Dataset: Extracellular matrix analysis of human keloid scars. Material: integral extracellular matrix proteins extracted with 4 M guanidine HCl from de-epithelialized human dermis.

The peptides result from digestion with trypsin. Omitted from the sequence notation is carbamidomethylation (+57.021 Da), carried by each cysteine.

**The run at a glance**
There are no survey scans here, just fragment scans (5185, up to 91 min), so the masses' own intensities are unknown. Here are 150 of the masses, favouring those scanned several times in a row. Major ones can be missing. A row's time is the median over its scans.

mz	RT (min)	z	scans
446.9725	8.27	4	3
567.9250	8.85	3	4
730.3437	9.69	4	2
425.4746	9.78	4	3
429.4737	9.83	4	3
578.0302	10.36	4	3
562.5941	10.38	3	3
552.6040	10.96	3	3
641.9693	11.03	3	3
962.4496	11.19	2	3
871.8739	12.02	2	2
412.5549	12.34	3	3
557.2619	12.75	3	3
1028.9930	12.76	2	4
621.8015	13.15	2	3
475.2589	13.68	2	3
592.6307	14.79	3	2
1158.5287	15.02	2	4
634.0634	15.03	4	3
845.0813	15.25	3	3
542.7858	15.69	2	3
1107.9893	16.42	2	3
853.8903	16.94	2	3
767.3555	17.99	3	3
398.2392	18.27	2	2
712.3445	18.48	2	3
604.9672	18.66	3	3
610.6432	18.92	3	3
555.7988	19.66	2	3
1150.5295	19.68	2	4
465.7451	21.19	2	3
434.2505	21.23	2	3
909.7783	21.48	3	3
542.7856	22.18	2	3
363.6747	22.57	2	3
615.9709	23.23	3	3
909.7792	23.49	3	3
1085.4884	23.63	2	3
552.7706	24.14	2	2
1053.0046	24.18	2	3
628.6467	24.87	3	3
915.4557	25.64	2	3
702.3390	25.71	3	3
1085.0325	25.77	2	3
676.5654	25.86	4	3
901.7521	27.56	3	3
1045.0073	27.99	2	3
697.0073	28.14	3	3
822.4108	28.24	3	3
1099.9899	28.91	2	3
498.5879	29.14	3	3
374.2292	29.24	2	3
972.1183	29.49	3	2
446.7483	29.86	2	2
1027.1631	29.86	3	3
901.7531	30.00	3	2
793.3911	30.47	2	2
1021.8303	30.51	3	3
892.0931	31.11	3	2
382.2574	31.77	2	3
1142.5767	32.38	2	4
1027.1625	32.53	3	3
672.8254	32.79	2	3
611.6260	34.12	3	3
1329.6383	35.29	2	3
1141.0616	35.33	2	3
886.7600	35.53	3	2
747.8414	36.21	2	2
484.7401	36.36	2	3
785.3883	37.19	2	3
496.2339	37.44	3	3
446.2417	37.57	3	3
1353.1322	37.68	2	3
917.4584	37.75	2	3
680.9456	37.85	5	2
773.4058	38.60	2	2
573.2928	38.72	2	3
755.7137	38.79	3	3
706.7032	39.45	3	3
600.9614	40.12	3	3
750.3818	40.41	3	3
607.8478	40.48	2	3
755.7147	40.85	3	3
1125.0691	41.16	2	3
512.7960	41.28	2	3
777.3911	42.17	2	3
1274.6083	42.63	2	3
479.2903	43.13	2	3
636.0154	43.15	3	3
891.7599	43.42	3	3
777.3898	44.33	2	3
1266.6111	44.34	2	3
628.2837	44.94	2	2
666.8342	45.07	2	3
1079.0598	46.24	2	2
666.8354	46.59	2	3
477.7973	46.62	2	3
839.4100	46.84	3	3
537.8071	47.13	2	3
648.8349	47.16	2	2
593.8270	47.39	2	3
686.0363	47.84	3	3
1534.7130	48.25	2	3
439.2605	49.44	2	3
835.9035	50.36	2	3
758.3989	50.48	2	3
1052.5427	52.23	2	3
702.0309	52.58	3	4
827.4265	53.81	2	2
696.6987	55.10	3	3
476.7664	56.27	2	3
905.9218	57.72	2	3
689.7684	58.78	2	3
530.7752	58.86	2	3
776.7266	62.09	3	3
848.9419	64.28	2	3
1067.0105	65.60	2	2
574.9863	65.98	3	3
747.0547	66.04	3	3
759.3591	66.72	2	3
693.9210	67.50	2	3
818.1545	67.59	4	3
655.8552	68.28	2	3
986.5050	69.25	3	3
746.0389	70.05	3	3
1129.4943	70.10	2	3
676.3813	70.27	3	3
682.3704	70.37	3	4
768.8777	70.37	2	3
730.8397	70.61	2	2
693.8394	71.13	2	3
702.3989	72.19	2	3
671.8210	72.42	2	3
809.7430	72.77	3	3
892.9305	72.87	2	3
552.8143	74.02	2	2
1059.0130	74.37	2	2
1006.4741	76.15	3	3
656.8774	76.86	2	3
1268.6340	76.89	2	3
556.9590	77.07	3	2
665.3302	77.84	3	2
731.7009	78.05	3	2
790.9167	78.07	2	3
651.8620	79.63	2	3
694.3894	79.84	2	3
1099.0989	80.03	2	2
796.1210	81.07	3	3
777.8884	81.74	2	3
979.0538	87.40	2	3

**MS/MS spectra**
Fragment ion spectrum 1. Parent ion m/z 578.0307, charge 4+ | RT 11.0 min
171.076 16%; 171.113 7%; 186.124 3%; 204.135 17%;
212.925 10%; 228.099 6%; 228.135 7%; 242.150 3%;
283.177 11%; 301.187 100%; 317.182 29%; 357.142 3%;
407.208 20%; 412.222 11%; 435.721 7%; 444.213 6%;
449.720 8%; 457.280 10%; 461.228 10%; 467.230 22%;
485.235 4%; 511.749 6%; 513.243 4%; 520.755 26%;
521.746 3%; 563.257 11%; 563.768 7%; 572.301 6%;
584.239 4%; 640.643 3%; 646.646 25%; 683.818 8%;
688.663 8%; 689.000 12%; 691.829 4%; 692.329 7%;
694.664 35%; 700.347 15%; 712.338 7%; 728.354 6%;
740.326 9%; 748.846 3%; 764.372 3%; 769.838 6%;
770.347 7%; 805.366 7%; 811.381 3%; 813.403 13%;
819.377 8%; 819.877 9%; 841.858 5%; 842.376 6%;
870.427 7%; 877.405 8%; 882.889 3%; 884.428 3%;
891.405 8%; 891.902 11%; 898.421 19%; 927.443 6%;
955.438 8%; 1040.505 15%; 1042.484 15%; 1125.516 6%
Likeliest peptide: GGLGSP[Oxidation]GP[Oxidation]KGDKGEP[Oxidation]GGP[Oxidation]GADGVPGK (70%)
Peak labels: 301.187 = y3 | 694.664 = y23^3 | 520.755 = y12^2 | 646.646 = y21^3 | 467.230 = b6-H2O | 407.208 = y9^2 | 204.135 = y2 | 171.076 = int(P[Oxidation]G) | 1040.505 = y12 | 813.403 = y9 | 412.222 = int(P[Oxidation]GP[Oxidation]K) | 283.177 = y3-H2O | 457.280 = y5 | 740.326 = b17-NH3^2 | 819.877 = y18-NH3^2 13C | 819.377 = y18-NH3^2 | 955.438 = b11 | 171.113 = int(GL) | 805.366 = b18^2 | 870.427 = y10 | 435.721 = y10^2 | 228.135 = b3 | 572.301 = y6 | 927.443 = y11 | 228.099 = int(P[Oxidation]GG) | 511.749 = y12-H2O^2 | 691.829 = b15^2 | 485.235 = b6 | 186.124 = y2-H2O | 242.150 = int(P[Oxidation]K) | 884.428 = y19^2 | 357.142 = int(GEP[Oxidation]G) | 748.846 = b17^2

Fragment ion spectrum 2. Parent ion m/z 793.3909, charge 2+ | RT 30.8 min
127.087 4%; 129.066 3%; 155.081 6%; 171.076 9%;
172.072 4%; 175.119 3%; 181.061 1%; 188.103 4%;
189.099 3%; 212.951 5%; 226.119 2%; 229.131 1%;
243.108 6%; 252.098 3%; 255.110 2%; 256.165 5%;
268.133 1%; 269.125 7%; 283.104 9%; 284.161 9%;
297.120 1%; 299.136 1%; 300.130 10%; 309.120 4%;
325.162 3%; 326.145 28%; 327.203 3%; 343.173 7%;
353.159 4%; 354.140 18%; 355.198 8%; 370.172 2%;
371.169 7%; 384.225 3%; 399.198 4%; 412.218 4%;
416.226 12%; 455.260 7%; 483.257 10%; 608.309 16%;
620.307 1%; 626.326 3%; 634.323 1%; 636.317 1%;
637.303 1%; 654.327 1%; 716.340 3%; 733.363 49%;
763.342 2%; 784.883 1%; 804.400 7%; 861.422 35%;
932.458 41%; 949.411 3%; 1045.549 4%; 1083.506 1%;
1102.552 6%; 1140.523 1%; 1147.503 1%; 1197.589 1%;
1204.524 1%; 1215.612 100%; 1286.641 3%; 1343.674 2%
Likeliest peptide: GANGAP[Oxidation]GIAGAP[Oxidation]GFP[Oxidation]GAR (75%)
Peak labels: 1215.612 = y13 | 733.363 = y7 | 932.458 = y10 | 861.422 = y9 | 354.140 = b5-NH3 | 608.309 = y13^2 | 416.226 = y4 | 300.130 = b4 | 483.257 = int(P[Oxidation]GIAGA) | 283.104 = b4-NH3 | 171.076 = int(P[Oxidation]G) | 284.161 = int(P[Oxidation]GI) | 355.198 = int(AP[Oxidation]GI) | 371.169 = b5 | 343.173 = a5 | 804.400 = y8 | 1102.552 = y12 | 243.108 = b3 | 1045.549 = y11 | 172.072 = int(NG) | 412.218 = int(P[Oxidation]GIAG) | 353.159 = b5-H2O | 399.198 = y4-NH3 | 716.340 = y7-NH3 | 626.326 = a8 | 175.119 = y1 | 1286.641 = y14 | 129.066 = b2 | 1343.674 = y15 | 620.307 = y6 | 637.303 = b8-NH3 | 299.136 = int(GAP[Oxidation]G) | 229.131 = y2-NH3 | 636.317 = b8-H2O | 654.327 = b8 | 784.883 = precursor-NH3^2

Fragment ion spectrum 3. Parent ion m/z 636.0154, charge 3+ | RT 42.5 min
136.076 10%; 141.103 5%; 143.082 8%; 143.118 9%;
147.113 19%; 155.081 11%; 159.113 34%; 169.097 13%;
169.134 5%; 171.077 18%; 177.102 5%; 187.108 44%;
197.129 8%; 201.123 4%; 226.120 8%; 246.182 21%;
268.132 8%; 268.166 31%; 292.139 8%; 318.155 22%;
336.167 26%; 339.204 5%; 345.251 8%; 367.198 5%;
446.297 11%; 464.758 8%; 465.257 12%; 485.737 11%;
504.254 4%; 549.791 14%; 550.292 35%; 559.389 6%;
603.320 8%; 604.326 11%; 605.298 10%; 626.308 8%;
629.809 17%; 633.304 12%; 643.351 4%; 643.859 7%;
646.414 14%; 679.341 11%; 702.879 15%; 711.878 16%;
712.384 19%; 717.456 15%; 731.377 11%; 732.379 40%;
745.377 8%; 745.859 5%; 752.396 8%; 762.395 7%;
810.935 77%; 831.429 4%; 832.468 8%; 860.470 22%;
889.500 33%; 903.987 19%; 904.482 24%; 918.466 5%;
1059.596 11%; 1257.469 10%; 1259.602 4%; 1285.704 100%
Likeliest peptide: VSVPTHPEAVGDASLTVVK (99%)
Peak labels: 1285.704 = y13 | 810.935 = y16^2 | 187.108 = b2 | 159.113 = a2 | 889.500 = y9 | 268.166 = b3-H2O | 336.167 = int(PTH) | 904.482 = y18^2 13C | 318.155 = int(PTH-H2O) | 860.470 = y17^2 | 246.182 = y2 | 712.384 = y14^2 13C | 903.987 = y18^2 | 147.113 = y1 | 711.878 = y14^2 | 717.456 = y7 | 702.879 = y14-H2O^2 | 646.414 = y6 | 169.097 = b2-H2O | 633.304 = int(PTHPEA) | 446.297 = y4 | 1059.596 = y11 | 603.320 = b6-H2O | 345.251 = y3 | 832.468 = y8 | 197.129 = int(VP) | 762.395 = y15^2 | 559.389 = y5 | 169.134 = int(VP-CO) | 918.466 = b9 | 201.123 = int(SL) | 643.351 = y13^2

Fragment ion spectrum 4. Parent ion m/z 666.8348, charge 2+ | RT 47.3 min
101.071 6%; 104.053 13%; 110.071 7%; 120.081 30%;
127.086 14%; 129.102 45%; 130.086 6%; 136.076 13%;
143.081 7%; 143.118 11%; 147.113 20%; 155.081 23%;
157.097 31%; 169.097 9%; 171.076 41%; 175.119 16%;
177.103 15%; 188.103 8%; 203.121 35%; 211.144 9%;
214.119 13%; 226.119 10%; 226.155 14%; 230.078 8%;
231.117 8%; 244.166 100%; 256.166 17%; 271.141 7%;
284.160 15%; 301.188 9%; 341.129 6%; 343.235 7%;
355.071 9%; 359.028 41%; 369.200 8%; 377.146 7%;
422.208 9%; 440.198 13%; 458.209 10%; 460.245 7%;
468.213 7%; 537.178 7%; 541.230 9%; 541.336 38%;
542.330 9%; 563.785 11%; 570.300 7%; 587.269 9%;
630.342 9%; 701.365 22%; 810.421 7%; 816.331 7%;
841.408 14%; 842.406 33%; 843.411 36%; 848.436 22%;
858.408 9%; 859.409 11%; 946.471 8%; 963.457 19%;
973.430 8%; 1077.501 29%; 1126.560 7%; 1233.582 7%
Likeliest peptide: VGVNDFCPTVPK (99%)
Peak labels: 244.166 = y2 | 129.102 = a2 | 541.336 = y5 | 157.097 = b2 | 120.081 = F immonium | 1077.501 = y9 | 848.436 = y7 | 701.365 = y6 | 147.113 = y1 | 963.457 = y8 | 256.166 = b3 | 226.155 = y2-H2O | 458.209 = int(CPTV) | 1233.582 = y11 | 271.141 = int(GVN) | 343.235 = y3 | 537.178 = int(NDFC) | 377.146 = int(NDF) | 468.213 = b5-NH3 | 130.086 = y1-NH3

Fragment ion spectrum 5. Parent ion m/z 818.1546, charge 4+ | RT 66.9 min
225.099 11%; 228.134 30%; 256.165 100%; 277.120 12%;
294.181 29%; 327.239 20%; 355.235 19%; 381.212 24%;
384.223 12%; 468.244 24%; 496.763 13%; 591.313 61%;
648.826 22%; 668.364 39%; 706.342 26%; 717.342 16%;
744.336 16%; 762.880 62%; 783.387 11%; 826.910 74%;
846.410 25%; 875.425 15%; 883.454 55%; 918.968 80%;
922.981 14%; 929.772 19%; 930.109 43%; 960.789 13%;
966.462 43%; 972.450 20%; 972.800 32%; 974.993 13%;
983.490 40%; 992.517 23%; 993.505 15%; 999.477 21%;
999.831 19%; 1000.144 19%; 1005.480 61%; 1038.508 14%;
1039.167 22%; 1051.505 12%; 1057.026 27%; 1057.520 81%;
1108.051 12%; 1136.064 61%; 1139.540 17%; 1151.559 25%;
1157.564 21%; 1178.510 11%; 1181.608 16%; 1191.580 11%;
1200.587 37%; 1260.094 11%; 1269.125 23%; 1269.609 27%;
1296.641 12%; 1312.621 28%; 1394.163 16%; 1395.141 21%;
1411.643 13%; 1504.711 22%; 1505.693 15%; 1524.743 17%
Likeliest peptide: VGVVQYSHEGTFEAIQLDDERIDSLSSFK (99%)
Peak labels: 256.165 = b3 | 1057.520 = y28^3 | 918.968 = y16^2 | 826.910 = y14^2 | 762.880 = y13^2 | 1136.064 = y20^2 | 1005.480 = y26^3 | 591.313 = y10^2 | 883.454 = y15^2 | 930.109 = y24^3 13C | 983.490 = y17^2 | 668.364 = y6 | 1200.587 = y21^2 | 228.134 = int(VQ) | 294.181 = y2 | 1312.621 = y23^2 | 1057.026 = y18^2 | 706.342 = y12^2 | 846.410 = y22^3 | 468.244 = y4 | 381.212 = y3 | 1269.125 = y22^2 | 648.826 = y11^2 | 1504.711 = b14 | 999.477 = b9 | 1157.564 = b11 | 972.450 = y25^3 | 327.239 = a4 | 929.772 = y24^3 | 355.235 = b4 | 1524.743 = y13 | 1139.540 = b11-H2O | 1181.608 = y10 | 1394.163 = y24^2 | 744.336 = b14-NH3^2 | 717.342 = b13^2 | 875.425 = y23^3 | 1038.508 = y27^3 | 974.993 = y17-NH3^2 | 1411.643 = y12 | 1296.641 = y11 | 277.120 = int(FE) | 384.223 = int(GVVQ) | 225.099 = int(SH) | 1260.094 = y22-H2O^2 | 783.387 = y7 | 1191.580 = y21-H2O^2

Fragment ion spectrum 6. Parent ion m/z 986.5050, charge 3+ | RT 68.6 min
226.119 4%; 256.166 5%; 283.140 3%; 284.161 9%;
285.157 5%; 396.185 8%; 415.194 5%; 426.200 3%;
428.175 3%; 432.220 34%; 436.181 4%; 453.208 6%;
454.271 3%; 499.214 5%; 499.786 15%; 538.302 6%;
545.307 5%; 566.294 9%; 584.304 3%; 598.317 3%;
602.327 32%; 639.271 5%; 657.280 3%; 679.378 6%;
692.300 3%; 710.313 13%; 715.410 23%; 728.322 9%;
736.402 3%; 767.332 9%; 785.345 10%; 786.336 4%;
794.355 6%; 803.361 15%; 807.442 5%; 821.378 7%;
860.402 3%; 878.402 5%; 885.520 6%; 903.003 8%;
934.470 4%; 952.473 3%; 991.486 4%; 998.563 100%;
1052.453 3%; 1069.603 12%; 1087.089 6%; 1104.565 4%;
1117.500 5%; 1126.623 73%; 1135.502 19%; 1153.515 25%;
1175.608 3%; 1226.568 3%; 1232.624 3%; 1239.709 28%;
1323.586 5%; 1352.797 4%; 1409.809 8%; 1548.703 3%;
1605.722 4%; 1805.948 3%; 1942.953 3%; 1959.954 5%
Likeliest peptide: GPSGEAGTAGPP[Oxidation]GTP[Oxidation]GPQGLLGAP[Oxidation]GILGLP[Oxidation]GSR (65%)
Peak labels: 998.563 = y10 | 1126.623 = y12 | 432.220 = y4 | 602.327 = y6 | 1239.709 = y13 | 1153.515 = b14 | 715.410 = y7 | 1135.502 = b14-H2O | 499.786 = y10^2 | 710.313 = b9-H2O | 1069.603 = y11 | 785.345 = b10 | 728.322 = b9 | 566.294 = int(P[Oxidation]GPQGL) | 767.332 = b10-H2O | 284.161 = int(P[Oxidation]GI) | 396.185 = int(P[Oxidation]GPQ) | 903.003 = y19^2 | 1409.809 = y15 | 453.208 = int(P[Oxidation]GPQG) | 1087.089 = y23^2 | 885.520 = y9 | 545.307 = y5 | 639.271 = b8-H2O | 415.194 = y4-NH3 | 1323.586 = b16 | 499.214 = b6 | 1959.954 = b23 | 1605.722 = b19 | 1352.797 = y14 | 226.119 = int(PQ) | 657.280 = b8 | 283.140 = int(GPQ) | 428.175 = b5 | 1548.703 = b18

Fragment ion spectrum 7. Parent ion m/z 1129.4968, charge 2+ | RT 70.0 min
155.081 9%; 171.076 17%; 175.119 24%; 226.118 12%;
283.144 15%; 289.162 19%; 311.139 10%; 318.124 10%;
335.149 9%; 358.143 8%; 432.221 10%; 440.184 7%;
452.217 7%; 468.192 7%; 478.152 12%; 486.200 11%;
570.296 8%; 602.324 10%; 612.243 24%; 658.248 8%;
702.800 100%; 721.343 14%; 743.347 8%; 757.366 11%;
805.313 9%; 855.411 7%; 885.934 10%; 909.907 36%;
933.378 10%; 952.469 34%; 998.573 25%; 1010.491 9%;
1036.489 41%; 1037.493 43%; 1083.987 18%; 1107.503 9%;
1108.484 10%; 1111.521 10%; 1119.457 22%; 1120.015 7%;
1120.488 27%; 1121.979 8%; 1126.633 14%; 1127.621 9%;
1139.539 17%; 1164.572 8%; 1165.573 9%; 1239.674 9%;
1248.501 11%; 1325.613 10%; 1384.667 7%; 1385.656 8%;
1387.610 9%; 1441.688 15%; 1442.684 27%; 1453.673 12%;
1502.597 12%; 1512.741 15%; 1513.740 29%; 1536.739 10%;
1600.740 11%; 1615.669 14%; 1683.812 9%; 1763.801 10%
Likeliest peptide: YFESVLDREWQFYCCR (99%)
Peak labels: 702.800 = y9^2 | 909.907 = y13^2 | 1120.488 = precursor-H2O^2 | 175.119 = y1 | 1119.457 = y7 | 1139.539 = b9 | 283.144 = a2 | 1615.669 = y11-NH3 | 1502.597 = y10-NH3 | 1453.673 = b11 | 478.152 = y3-NH3 | 1248.501 = y8 | 1600.740 = b12 | 311.139 = b2 | 1325.613 = b10 | 318.124 = y2-NH3 | 933.378 = y6 | 1763.801 = b13 | 805.313 = y5 | 335.149 = y2 | 1010.491 = b8 | 658.248 = y4 | 440.184 = b3

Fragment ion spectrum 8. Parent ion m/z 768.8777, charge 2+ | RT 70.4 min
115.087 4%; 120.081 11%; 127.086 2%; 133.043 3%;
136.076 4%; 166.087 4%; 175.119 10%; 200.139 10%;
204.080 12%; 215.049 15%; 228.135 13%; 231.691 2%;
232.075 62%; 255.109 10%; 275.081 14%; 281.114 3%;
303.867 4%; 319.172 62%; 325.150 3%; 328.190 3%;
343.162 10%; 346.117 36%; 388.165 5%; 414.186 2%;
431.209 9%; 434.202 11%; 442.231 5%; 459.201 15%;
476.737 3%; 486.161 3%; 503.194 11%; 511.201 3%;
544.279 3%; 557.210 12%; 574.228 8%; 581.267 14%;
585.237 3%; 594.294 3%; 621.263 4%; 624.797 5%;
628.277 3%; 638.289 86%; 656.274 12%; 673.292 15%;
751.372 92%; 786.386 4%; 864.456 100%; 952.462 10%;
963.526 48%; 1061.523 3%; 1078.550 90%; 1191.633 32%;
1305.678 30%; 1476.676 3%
Likeliest peptide: ACNLDVILGFDGSR (99%)
Peak labels: 864.456 = y8 | 751.372 = y7 | 1078.550 = y10 | 638.289 = y6 | 232.075 = b2 | 319.172 = y3 | 963.526 = y9 | 346.117 = b3 | 1191.633 = y11 | 1305.678 = y12 | 673.292 = b6 | 459.201 = b4 | 581.267 = y5 | 275.081 = int(CN) | 228.135 = int(NL) | 656.274 = b6-NH3 | 204.080 = a2 | 120.081 = F immonium | 503.194 = int(CNLD) | 434.202 = y4 | 343.162 = int(NLD) | 175.119 = y1 | 200.139 = int(NL-CO) | 431.209 = a4 | 574.228 = b5 | 442.231 = int(NLDV) | 388.165 = int(CNL) | 786.386 = b7 | 621.263 = y6-NH3 | 1061.523 = y10-NH3 | 133.043 = C(cam) immonium

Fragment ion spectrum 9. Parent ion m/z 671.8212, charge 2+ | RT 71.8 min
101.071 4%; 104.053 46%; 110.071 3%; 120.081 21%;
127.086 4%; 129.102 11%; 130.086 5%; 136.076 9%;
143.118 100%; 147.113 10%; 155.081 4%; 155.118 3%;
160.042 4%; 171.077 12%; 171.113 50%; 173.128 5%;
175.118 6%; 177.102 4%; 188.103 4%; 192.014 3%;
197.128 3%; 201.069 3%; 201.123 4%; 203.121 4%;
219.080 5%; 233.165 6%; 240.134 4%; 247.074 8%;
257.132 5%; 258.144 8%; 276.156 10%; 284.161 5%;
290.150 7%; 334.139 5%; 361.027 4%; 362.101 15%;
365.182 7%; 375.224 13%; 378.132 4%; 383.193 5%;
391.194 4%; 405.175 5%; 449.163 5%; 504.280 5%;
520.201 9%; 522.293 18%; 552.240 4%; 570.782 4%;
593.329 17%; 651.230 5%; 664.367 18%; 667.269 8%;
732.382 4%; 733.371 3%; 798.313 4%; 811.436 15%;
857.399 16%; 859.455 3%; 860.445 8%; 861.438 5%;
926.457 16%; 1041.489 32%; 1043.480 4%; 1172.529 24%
Likeliest peptide: AVMDDFAAFVEK (99%)
Peak labels: 143.118 = a2 | 171.113 = b2 | 104.053 = M immonium | 1041.489 = y9 | 1172.529 = y10 | 120.081 = F immonium | 664.367 = y6 | 522.293 = y4 | 593.329 = y5 | 926.457 = y8 | 362.101 = int(MDD) | 811.436 = y7 | 375.224 = y3 | 129.102 = y1-H2O | 147.113 = y1 | 276.156 = y2 | 247.074 = int(MD) | 258.144 = y2-H2O | 290.150 = int(FAA) | 405.175 = int(DFAA) | 130.086 = y1-NH3 | 219.080 = int(MD-CO) | 504.280 = y4-H2O | 334.139 = int(DFA) | 378.132 = int(DDF)

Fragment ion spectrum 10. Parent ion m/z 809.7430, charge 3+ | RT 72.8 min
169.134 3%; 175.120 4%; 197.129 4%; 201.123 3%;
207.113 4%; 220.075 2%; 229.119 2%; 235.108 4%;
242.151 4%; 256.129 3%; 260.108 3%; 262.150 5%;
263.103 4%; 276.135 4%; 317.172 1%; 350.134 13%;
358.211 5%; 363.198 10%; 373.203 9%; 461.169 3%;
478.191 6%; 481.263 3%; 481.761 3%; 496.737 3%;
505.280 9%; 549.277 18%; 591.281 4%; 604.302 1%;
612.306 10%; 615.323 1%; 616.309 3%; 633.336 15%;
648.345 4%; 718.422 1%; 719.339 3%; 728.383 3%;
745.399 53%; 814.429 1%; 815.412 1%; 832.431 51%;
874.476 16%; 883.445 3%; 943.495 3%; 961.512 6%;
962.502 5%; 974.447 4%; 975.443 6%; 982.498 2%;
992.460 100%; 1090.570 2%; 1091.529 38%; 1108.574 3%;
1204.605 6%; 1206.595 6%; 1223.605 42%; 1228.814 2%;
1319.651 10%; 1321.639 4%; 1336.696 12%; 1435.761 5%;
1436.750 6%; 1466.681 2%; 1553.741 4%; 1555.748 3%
Likeliest peptide: KSAAFQIQSFDIVCSPVWTSR (99%)
Peak labels: 992.460 = y8 | 745.399 = y6 | 832.431 = y7 | 1223.605 = b11 | 1091.529 = y9 | 549.277 = y4 | 874.476 = b8 | 633.336 = b6 | 350.134 = int(SFD) | 1336.696 = b12 | 1319.651 = y11 | 612.306 = b11^2 | 363.198 = y3 | 505.280 = b5 | 373.203 = y6^2 | 1204.605 = y10 | 1206.595 = b11-NH3 | 975.443 = y8-NH3 | 478.191 = int(QSFD) | 961.512 = b9 | 358.211 = b4 | 262.150 = y2 | 1435.761 = b13 | 175.120 = y1 | 276.135 = int(FQ) | 648.345 = y5 | 263.103 = int(FD) | 242.151 = int(QI) | 974.447 = y8-H2O | 235.108 = int(SF) | 1553.741 = y13 | 207.113 = int(SF-CO) | 197.129 = int(PV) | 169.134 = int(PV-CO) | 201.123 = int(DI-CO) | 728.383 = y6-NH3 | 943.495 = b9-H2O | 616.309 = b6-NH3 | 496.737 = y8^2 | 260.108 = int(VC) | 1108.574 = b10 | 481.263 = b9^2 | 229.119 = int(DI) | 1090.570 = b10-H2O | 317.172 = b6^2 | 815.412 = y7-NH3 | 814.429 = y7-H2O | 615.323 = b6-H2O

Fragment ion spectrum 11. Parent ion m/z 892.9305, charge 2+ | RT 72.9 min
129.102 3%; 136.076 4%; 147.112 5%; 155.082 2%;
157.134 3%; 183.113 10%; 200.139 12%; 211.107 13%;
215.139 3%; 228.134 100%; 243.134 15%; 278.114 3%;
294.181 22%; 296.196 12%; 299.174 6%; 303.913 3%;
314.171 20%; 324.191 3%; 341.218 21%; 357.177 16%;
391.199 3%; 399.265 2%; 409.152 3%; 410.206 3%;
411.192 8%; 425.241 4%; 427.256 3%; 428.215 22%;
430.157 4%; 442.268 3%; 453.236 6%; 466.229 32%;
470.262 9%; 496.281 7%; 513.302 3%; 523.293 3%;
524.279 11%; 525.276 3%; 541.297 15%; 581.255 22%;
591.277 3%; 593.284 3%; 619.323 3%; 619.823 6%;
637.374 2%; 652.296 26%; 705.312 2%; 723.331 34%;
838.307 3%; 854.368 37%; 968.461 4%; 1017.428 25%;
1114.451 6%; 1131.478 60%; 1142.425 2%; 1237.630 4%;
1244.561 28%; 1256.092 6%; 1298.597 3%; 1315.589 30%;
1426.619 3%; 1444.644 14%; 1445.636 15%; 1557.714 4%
Likeliest peptide: LNLEAINYMAADGDFK (99%)
Peak labels: 228.134 = b2 | 1131.478 = y10 | 854.368 = y8 | 723.331 = y7 | 466.229 = y4 | 1315.589 = y12 | 1244.561 = y11 | 652.296 = y6 | 1017.428 = y9 | 294.181 = y2 | 428.215 = int(NLEA) | 581.255 = y5 | 341.218 = b3 | 314.171 = int(LEA) | 357.177 = int(NLE) | 541.297 = b5 | 243.134 = int(LE) | 1445.636 = y13 13C | 1444.644 = y13 | 211.107 = b2-NH3 | 200.139 = a2 | 524.279 = b5-NH3 | 470.262 = b4 | 299.174 = int(AIN) | 1114.451 = y10-NH3 | 453.236 = b4-NH3 | 147.112 = y1 | 136.076 = Y immonium | 1557.714 = y14 | 1426.619 = y13-H2O | 391.199 = y3-H2O | 513.302 = a5 | 324.191 = b3-NH3 | 215.139 = int(LE-CO) | 523.293 = b5-H2O | 129.102 = y1-H2O | 278.114 = int(NY) | 409.152 = int(NYM) | 427.256 = int(LEAI) | 442.268 = a4 | 705.312 = y7-H2O

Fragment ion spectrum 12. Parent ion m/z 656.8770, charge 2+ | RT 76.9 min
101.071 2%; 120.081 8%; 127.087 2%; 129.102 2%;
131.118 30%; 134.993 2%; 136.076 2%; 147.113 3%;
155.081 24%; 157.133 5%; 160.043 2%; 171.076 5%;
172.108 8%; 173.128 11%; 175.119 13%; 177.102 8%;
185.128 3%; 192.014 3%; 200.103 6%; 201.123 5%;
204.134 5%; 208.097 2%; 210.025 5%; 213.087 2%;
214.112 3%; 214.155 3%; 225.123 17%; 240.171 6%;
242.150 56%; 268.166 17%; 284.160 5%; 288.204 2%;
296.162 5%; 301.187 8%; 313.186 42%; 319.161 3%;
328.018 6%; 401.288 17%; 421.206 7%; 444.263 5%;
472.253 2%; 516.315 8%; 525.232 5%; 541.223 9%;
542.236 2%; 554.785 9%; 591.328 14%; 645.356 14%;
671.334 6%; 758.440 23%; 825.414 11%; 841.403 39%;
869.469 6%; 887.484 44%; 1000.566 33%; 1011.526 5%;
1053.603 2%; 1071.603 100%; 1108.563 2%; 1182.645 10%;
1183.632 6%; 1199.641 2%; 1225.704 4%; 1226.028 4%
Likeliest peptide: IQAIELEDLLR (99%)
Peak labels: 1071.603 = y9 | 242.150 = b2 | 887.484 = y7 | 313.186 = b3 | 1000.566 = y8 | 758.440 = y6 | 225.123 = b2-NH3 | 401.288 = y3 | 591.328 = y10-H2O^2 | 645.356 = y5 | 175.119 = y1 | 1182.645 = y10-NH3 | 516.315 = y4 | 172.108 = int(QA-CO) | 200.103 = int(QA) | 869.469 = y7-H2O | 296.162 = b3-NH3 | 157.133 = int(AI-CO) | 214.155 = a2 | 185.128 = int(AI) | 288.204 = y2 | 1053.603 = y9-H2O | 101.071 = Q immonium

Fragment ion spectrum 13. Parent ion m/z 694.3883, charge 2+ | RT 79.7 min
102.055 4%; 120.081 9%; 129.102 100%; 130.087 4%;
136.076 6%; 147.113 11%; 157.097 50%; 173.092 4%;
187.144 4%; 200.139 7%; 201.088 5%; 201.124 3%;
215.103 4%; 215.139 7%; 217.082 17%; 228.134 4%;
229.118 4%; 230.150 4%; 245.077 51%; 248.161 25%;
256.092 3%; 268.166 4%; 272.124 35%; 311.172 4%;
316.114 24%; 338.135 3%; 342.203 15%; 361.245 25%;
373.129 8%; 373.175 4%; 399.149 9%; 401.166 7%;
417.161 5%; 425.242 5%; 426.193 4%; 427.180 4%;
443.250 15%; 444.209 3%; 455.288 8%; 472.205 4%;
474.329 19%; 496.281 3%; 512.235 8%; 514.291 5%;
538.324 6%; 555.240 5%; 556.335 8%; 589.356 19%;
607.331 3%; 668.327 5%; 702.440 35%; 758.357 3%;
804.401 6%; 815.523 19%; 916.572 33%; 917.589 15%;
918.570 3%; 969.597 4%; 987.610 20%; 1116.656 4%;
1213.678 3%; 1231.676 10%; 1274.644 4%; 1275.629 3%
Likeliest peptide: GVDEATIIDILTK (99%)
Peak labels: 129.102 = a2 | 245.077 = int(DE) | 157.097 = b2 | 272.124 = b3 | 702.440 = y6 | 916.572 = y8 | 248.161 = y2 | 361.245 = y3 | 316.114 = int(DEA) | 987.610 = y9 | 815.523 = y7 | 474.329 = y4 | 589.356 = y5 | 217.082 = int(DE-CO) | 342.203 = int(IID) | 443.250 = int(TIID) | 147.113 = y1 | 1231.676 = y11 | 455.288 = int(IIDI) | 215.139 = int(TI) | 401.166 = b4 | 417.161 = int(DEAT) | 555.240 = b6-H2O | 668.327 = b7-H2O | 201.088 = int(EA) | 1116.656 = y10 | 229.118 = int(ID) | 215.103 = int(VD) | 187.144 = int(TI-CO) | 130.087 = y1-NH3 | 969.597 = y9-H2O | 173.092 = int(AT) | 230.150 = y2-H2O | 472.205 = b5 | 102.055 = E immonium | 444.209 = a5 | 607.331 = y11-H2O^2 | 1213.678 = y11-H2O | 201.124 = int(ID-CO)

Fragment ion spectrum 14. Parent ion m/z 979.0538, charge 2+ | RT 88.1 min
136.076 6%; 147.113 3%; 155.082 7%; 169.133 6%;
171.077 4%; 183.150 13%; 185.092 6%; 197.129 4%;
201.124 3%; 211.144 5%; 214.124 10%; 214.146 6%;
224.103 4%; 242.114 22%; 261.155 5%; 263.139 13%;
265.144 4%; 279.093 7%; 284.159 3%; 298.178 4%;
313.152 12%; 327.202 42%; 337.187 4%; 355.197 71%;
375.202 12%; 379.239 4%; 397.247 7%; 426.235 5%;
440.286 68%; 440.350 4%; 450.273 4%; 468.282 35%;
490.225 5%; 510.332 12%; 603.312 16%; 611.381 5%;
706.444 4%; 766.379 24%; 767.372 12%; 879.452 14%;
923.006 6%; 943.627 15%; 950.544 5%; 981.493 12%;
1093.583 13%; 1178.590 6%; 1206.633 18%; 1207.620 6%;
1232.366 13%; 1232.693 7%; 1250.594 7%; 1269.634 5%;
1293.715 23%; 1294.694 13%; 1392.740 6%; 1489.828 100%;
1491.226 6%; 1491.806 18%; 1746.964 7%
Likeliest peptide: LPSGLPVSLLTLYLDNNK (99%)
Peak labels: 1489.828 = y13 | 355.197 = b4 | 440.286 = a5 | 327.202 = a4 | 468.282 = b5 | 766.379 = y6 | 1293.715 = y11 | 242.114 = int(PSG) | 603.312 = y5 | 879.452 = y7 | 183.150 = a2 | 1093.583 = y9 | 510.332 = int(PVSLL) | 375.202 = y3 | 397.247 = int(LPVS) | 1746.964 = y16 | 136.076 = Y immonium | 169.133 = int(PV-CO) | 185.092 = int(PS) | 490.225 = y4 | 211.144 = b2 | 261.155 = y2 | 611.381 = int(PVSLLT) | 337.187 = b4-H2O | 197.129 = int(PV) | 450.273 = b5-H2O | 224.103 = int(PSG-H2O) | 298.178 = b3 | 147.113 = y1 | 201.124 = int(SL) | 284.159 = int(PVS)

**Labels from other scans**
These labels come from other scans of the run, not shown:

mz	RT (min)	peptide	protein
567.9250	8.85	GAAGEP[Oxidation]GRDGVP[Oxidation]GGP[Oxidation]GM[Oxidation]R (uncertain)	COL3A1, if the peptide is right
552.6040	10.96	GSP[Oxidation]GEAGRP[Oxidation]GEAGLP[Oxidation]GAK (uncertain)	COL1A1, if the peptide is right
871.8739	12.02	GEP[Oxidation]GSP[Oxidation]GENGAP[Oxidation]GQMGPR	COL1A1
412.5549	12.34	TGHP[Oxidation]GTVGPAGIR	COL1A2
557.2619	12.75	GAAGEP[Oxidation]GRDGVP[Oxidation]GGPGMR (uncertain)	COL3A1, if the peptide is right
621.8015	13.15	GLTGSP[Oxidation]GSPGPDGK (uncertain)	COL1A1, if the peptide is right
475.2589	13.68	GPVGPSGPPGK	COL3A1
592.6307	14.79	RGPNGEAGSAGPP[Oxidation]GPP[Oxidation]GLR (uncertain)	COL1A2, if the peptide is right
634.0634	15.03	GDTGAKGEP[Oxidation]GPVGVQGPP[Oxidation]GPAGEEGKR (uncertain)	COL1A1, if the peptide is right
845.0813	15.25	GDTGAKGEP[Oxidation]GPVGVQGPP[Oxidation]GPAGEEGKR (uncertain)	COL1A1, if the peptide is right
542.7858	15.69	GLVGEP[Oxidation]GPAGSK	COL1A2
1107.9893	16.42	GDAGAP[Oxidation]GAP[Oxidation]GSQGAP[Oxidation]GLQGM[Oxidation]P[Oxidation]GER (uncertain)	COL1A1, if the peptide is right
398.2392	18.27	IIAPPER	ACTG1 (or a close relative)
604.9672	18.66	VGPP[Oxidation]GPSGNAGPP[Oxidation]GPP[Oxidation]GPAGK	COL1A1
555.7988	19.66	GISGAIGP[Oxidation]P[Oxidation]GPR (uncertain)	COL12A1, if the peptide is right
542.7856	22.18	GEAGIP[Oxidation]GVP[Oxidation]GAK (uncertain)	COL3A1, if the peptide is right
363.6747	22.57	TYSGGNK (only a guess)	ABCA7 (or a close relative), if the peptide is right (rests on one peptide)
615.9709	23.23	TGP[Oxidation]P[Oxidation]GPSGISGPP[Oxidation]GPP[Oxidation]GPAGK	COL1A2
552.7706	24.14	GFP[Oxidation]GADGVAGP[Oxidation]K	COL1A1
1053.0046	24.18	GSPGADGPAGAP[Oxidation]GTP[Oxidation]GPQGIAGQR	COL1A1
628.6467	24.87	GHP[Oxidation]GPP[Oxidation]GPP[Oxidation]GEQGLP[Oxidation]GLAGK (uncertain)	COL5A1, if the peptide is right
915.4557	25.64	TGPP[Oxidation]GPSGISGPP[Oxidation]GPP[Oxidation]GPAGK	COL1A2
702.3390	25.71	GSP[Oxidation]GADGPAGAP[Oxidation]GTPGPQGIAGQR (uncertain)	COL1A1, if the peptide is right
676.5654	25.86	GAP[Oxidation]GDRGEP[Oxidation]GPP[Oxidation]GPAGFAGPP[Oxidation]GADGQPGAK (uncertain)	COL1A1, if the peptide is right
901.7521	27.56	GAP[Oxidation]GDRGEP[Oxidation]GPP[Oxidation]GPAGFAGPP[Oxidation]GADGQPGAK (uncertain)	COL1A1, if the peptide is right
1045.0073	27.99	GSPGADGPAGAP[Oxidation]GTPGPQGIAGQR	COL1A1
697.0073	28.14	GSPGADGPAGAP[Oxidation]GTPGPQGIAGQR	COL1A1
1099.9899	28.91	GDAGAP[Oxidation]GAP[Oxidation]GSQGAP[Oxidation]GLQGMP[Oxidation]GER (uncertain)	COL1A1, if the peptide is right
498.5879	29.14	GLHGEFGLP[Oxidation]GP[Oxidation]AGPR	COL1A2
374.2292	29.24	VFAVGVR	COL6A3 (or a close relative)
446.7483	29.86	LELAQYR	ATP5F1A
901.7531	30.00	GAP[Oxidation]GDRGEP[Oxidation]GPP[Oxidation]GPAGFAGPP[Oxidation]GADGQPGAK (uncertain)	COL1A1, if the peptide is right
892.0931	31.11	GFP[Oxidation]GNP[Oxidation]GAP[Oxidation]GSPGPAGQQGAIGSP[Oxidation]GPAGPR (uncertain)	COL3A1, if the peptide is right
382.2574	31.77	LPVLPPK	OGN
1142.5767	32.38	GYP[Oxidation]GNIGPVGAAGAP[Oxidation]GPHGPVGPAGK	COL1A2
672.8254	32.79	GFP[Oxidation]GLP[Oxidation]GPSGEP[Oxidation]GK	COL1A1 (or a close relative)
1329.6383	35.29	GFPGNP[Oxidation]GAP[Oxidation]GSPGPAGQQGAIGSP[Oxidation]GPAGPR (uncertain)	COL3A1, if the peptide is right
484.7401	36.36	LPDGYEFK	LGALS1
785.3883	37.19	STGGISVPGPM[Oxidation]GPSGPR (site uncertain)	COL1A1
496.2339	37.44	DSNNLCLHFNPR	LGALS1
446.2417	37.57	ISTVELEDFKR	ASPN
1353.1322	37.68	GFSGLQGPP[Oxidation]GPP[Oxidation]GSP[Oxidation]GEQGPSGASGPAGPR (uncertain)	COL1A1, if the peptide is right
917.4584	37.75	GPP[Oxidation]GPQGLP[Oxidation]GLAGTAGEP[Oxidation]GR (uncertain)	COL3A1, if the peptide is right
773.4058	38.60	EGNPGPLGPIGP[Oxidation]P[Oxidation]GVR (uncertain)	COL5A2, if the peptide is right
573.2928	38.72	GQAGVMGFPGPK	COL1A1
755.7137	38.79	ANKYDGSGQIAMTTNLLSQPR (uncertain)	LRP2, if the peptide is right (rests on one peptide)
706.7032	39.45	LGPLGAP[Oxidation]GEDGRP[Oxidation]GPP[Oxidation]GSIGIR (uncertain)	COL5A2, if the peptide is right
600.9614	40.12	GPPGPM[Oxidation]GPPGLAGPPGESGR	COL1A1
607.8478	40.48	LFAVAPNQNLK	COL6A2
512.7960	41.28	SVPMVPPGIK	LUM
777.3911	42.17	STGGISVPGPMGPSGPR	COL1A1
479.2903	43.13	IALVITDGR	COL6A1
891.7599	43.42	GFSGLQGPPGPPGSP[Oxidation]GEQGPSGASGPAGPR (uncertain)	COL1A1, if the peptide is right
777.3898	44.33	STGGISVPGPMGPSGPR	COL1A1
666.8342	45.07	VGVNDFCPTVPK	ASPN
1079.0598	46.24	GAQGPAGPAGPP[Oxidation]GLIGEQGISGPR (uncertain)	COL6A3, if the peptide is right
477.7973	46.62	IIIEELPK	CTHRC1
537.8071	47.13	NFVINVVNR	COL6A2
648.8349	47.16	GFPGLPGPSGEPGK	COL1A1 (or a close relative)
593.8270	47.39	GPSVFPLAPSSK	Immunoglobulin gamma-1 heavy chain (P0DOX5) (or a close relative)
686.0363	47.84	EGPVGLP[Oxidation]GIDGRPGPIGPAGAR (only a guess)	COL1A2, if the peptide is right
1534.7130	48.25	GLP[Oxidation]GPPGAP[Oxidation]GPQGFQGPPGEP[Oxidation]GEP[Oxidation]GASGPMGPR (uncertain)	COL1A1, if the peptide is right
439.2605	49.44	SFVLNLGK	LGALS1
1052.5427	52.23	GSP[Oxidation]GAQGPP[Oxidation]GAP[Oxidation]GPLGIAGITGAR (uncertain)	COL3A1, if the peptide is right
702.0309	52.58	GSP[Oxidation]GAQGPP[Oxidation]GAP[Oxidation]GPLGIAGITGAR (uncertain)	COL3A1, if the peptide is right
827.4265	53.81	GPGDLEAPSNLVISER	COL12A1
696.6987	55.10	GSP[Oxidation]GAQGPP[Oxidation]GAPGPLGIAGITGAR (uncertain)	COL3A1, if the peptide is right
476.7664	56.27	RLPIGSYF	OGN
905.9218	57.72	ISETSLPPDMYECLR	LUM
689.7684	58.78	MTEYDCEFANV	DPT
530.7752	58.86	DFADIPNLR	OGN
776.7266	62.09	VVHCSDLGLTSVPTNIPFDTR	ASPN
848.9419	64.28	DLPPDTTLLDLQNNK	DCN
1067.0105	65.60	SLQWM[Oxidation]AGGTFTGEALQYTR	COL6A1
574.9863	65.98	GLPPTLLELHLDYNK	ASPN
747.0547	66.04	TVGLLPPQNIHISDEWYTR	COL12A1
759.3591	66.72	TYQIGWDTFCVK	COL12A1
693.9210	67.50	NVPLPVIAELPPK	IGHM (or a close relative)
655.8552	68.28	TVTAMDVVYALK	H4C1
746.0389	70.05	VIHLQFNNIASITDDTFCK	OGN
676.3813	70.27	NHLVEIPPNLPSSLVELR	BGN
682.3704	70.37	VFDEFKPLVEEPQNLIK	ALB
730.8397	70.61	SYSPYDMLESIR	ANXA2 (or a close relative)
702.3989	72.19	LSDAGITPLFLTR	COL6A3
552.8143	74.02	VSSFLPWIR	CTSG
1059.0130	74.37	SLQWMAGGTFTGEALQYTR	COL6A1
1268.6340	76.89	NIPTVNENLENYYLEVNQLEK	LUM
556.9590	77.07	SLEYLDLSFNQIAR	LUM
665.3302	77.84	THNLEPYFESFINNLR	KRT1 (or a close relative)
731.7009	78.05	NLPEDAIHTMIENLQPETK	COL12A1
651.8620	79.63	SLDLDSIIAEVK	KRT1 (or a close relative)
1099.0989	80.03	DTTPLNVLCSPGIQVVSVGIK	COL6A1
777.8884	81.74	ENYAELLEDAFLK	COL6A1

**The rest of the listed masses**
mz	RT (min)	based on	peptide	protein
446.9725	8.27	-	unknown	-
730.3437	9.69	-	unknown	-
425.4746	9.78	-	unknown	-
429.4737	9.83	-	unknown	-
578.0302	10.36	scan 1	GGLGSP[Oxidation]GP[Oxidation]KGDKGEP[Oxidation]GGP[Oxidation]GADGVPGK (uncertain)	COL3A1, if the peptide is right
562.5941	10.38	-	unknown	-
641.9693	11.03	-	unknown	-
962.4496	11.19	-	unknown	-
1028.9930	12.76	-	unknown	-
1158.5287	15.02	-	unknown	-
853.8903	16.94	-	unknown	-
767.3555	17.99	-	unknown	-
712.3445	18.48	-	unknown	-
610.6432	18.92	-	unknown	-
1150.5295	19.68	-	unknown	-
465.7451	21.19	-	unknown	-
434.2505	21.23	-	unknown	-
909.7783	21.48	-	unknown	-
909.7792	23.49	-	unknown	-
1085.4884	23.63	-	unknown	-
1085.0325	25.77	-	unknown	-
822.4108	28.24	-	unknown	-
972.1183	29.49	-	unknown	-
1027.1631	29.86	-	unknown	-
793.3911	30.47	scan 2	GANGAP[Oxidation]GIAGAP[Oxidation]GFP[Oxidation]GAR (uncertain)	COL1A1, if the peptide is right
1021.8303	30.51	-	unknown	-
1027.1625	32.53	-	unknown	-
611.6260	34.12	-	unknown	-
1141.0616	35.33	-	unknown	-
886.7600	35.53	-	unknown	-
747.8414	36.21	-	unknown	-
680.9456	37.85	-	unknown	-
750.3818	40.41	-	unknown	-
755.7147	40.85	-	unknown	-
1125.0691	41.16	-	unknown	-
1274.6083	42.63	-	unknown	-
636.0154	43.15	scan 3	VSVPTHPEAVGDASLTVVK	VCAN
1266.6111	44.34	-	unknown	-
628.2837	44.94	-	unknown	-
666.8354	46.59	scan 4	VGVNDFCPTVPK	ASPN
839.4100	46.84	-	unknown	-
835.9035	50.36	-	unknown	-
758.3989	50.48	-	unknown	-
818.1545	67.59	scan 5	VGVVQYSHEGTFEAIQLDDERIDSLSSFK	COL6A2
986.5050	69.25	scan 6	GPSGEAGTAGPP[Oxidation]GTP[Oxidation]GPQGLLGAP[Oxidation]GILGLP[Oxidation]GSR (uncertain)	COL1A2, if the peptide is right
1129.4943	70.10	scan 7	YFESVLDREWQFYCCR	DPT
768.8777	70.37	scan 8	ACNLDVILGFDGSR	COL6A3
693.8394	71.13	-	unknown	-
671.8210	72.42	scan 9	AVMDDFAAFVEK	ALB
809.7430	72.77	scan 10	KSAAFQIQSFDIVCSPVWTSR	COL12A1
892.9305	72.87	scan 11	LNLEAINYMAADGDFK	LGALS1
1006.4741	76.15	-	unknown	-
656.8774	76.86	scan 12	IQAIELEDLLR	BGN
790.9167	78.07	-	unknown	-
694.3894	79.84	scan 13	GVDEATIIDILTK	ANXA1
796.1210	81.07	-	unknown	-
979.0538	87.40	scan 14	LPSGLPVSLLTLYLDNNK	LUM

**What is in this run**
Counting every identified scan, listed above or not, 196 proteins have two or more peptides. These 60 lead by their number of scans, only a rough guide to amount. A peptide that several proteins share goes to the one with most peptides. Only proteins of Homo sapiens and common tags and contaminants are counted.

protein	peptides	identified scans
Collagen alpha-1(I) chain (COL1A1, P02452)	66	786
Collagen alpha-2(I) chain (COL1A2, P08123)	49	446
Collagen alpha-1(III) chain (COL3A1, P02461)	44	213
Collagen alpha-3(VI) chain (COL6A3, P12111)	81	162
Collagen alpha-1(XII) chain (COL12A1, Q99715)	86	127
Collagen alpha-1(VI) chain (COL6A1, P12109)	32	88
Asporin (ASPN, Q9BXN1)	20	72
Collagen alpha-2(VI) chain (COL6A2, P12110)	27	57
Albumin (ALB, P02768)	36	55
Myosin-9 (MYH9, P35579)	42	49
Mimecan (OGN, P20774)	16	44
Collagen alpha-2(V) chain (COL5A2, P05997)	21	42
Lumican (LUM, P51884)	14	40
Collagen alpha-1(XIV) chain (COL14A1, Q05707)	33	38
Actin, cytoplasmic 2 (ACTG1, P63261) (or a close relative)	18	36
Biglycan (BGN, P21810)	16	35
Keratin, type II cytoskeletal 1 (KRT1, P04264)	26	34
Periostin (POSTN, Q15063)	20	30
Histone H4 (H4C1, P62805)	9	30
Dermatopontin (DPT, Q07507)	9	30
Collagen alpha-1(V) chain (COL5A1, P20908)	11	28
Fibronectin (FN1, P02751)	23	27
Annexin A2 (ANXA2, P07355)	19	26
Galectin-1 (LGALS1, P09382)	8	26
Transforming growth factor-beta-induced protein ig-h3 (TGFBI, Q15582)	17	23
Keratin, type I cytoskeletal 9 (KRT9, P35527)	14	22
Immunoglobulin gamma-1 heavy chain (P0DOX5) (or a close relative)	12	22
Annexin A6 (ANXA6, P08133)	18	21
Annexin A1 (ANXA1, P04083)	14	20
Versican core protein (VCAN, P13611)	12	20
Keratin, type I cytoskeletal 10 (KRT10, P13645)	15	19
Vimentin (VIM, P08670)	14	18
Sushi repeat-containing protein SRPX2 (SRPX2, O60687)	14	18
Immunoglobulin heavy constant mu (IGHM, P01871)	13	18
ATP synthase F(1) complex subunit alpha, mitochondrial (ATP5F1A, P25705)	15	17
Decorin (DCN, P07585)	7	17
Extracellular matrix protein 2 (ECM2, O94769)	13	16
Annexin A5 (ANXA5, P08758)	13	16
Keratin, type II cytoskeletal 2 epidermal (KRT2, P35908)	14	15
ATP synthase F(1) complex subunit beta, mitochondrial (ATP5F1B, P06576)	12	15
Glyceraldehyde-3-phosphate dehydrogenase (GAPDH, P04406)	11	15
Collagen alpha-1(XI) chain (COL11A1, P12107)	9	15
Filamin-A (FLNA, P21333)	14	14
Protein-lysine 6-oxidase (LOX, P28300)	7	14
Tryptase beta-2 (TPSB2, P20231) (or a close relative)	7	13
Myosin-10 (MYH10, P35580)	10	12
Myoferlin (MYOF, Q9NZM1)	11	11
Alpha-actinin-4 (ACTN4, O43707)	11	11
Serpin H1 (SERPINH1, P50454)	10	11
Pyruvate kinase PKM (PKM, P14618)	9	11
Immunoglobulin kappa light chain (P0DOX7) (or a close relative)	4	11
Non-selective voltage-gated ion channel VDAC1 (VDAC1, P21796)	9	10
Cathepsin G (CTSG, P08311)	7	10
Hemoglobin subunit beta (HBB, P68871)	7	10
Histone H2A type 1-D (H2AC7, P20671) (or a close relative)	5	10
Histone H2B type 3-B (H2BC26, Q8N257) (or a close relative)	3	10
Trifunctional enzyme subunit alpha, mitochondrial (HADHA, P40939)	9	9
Dolichyl-diphosphooligosaccharide--protein glycosyltransferase subunit 1 (RPN1, P04843)	9	9
Chymase (CMA1, P23946)	8	9
Immunoglobulin heavy constant gamma 2 (IGHG2, P01859)	5	9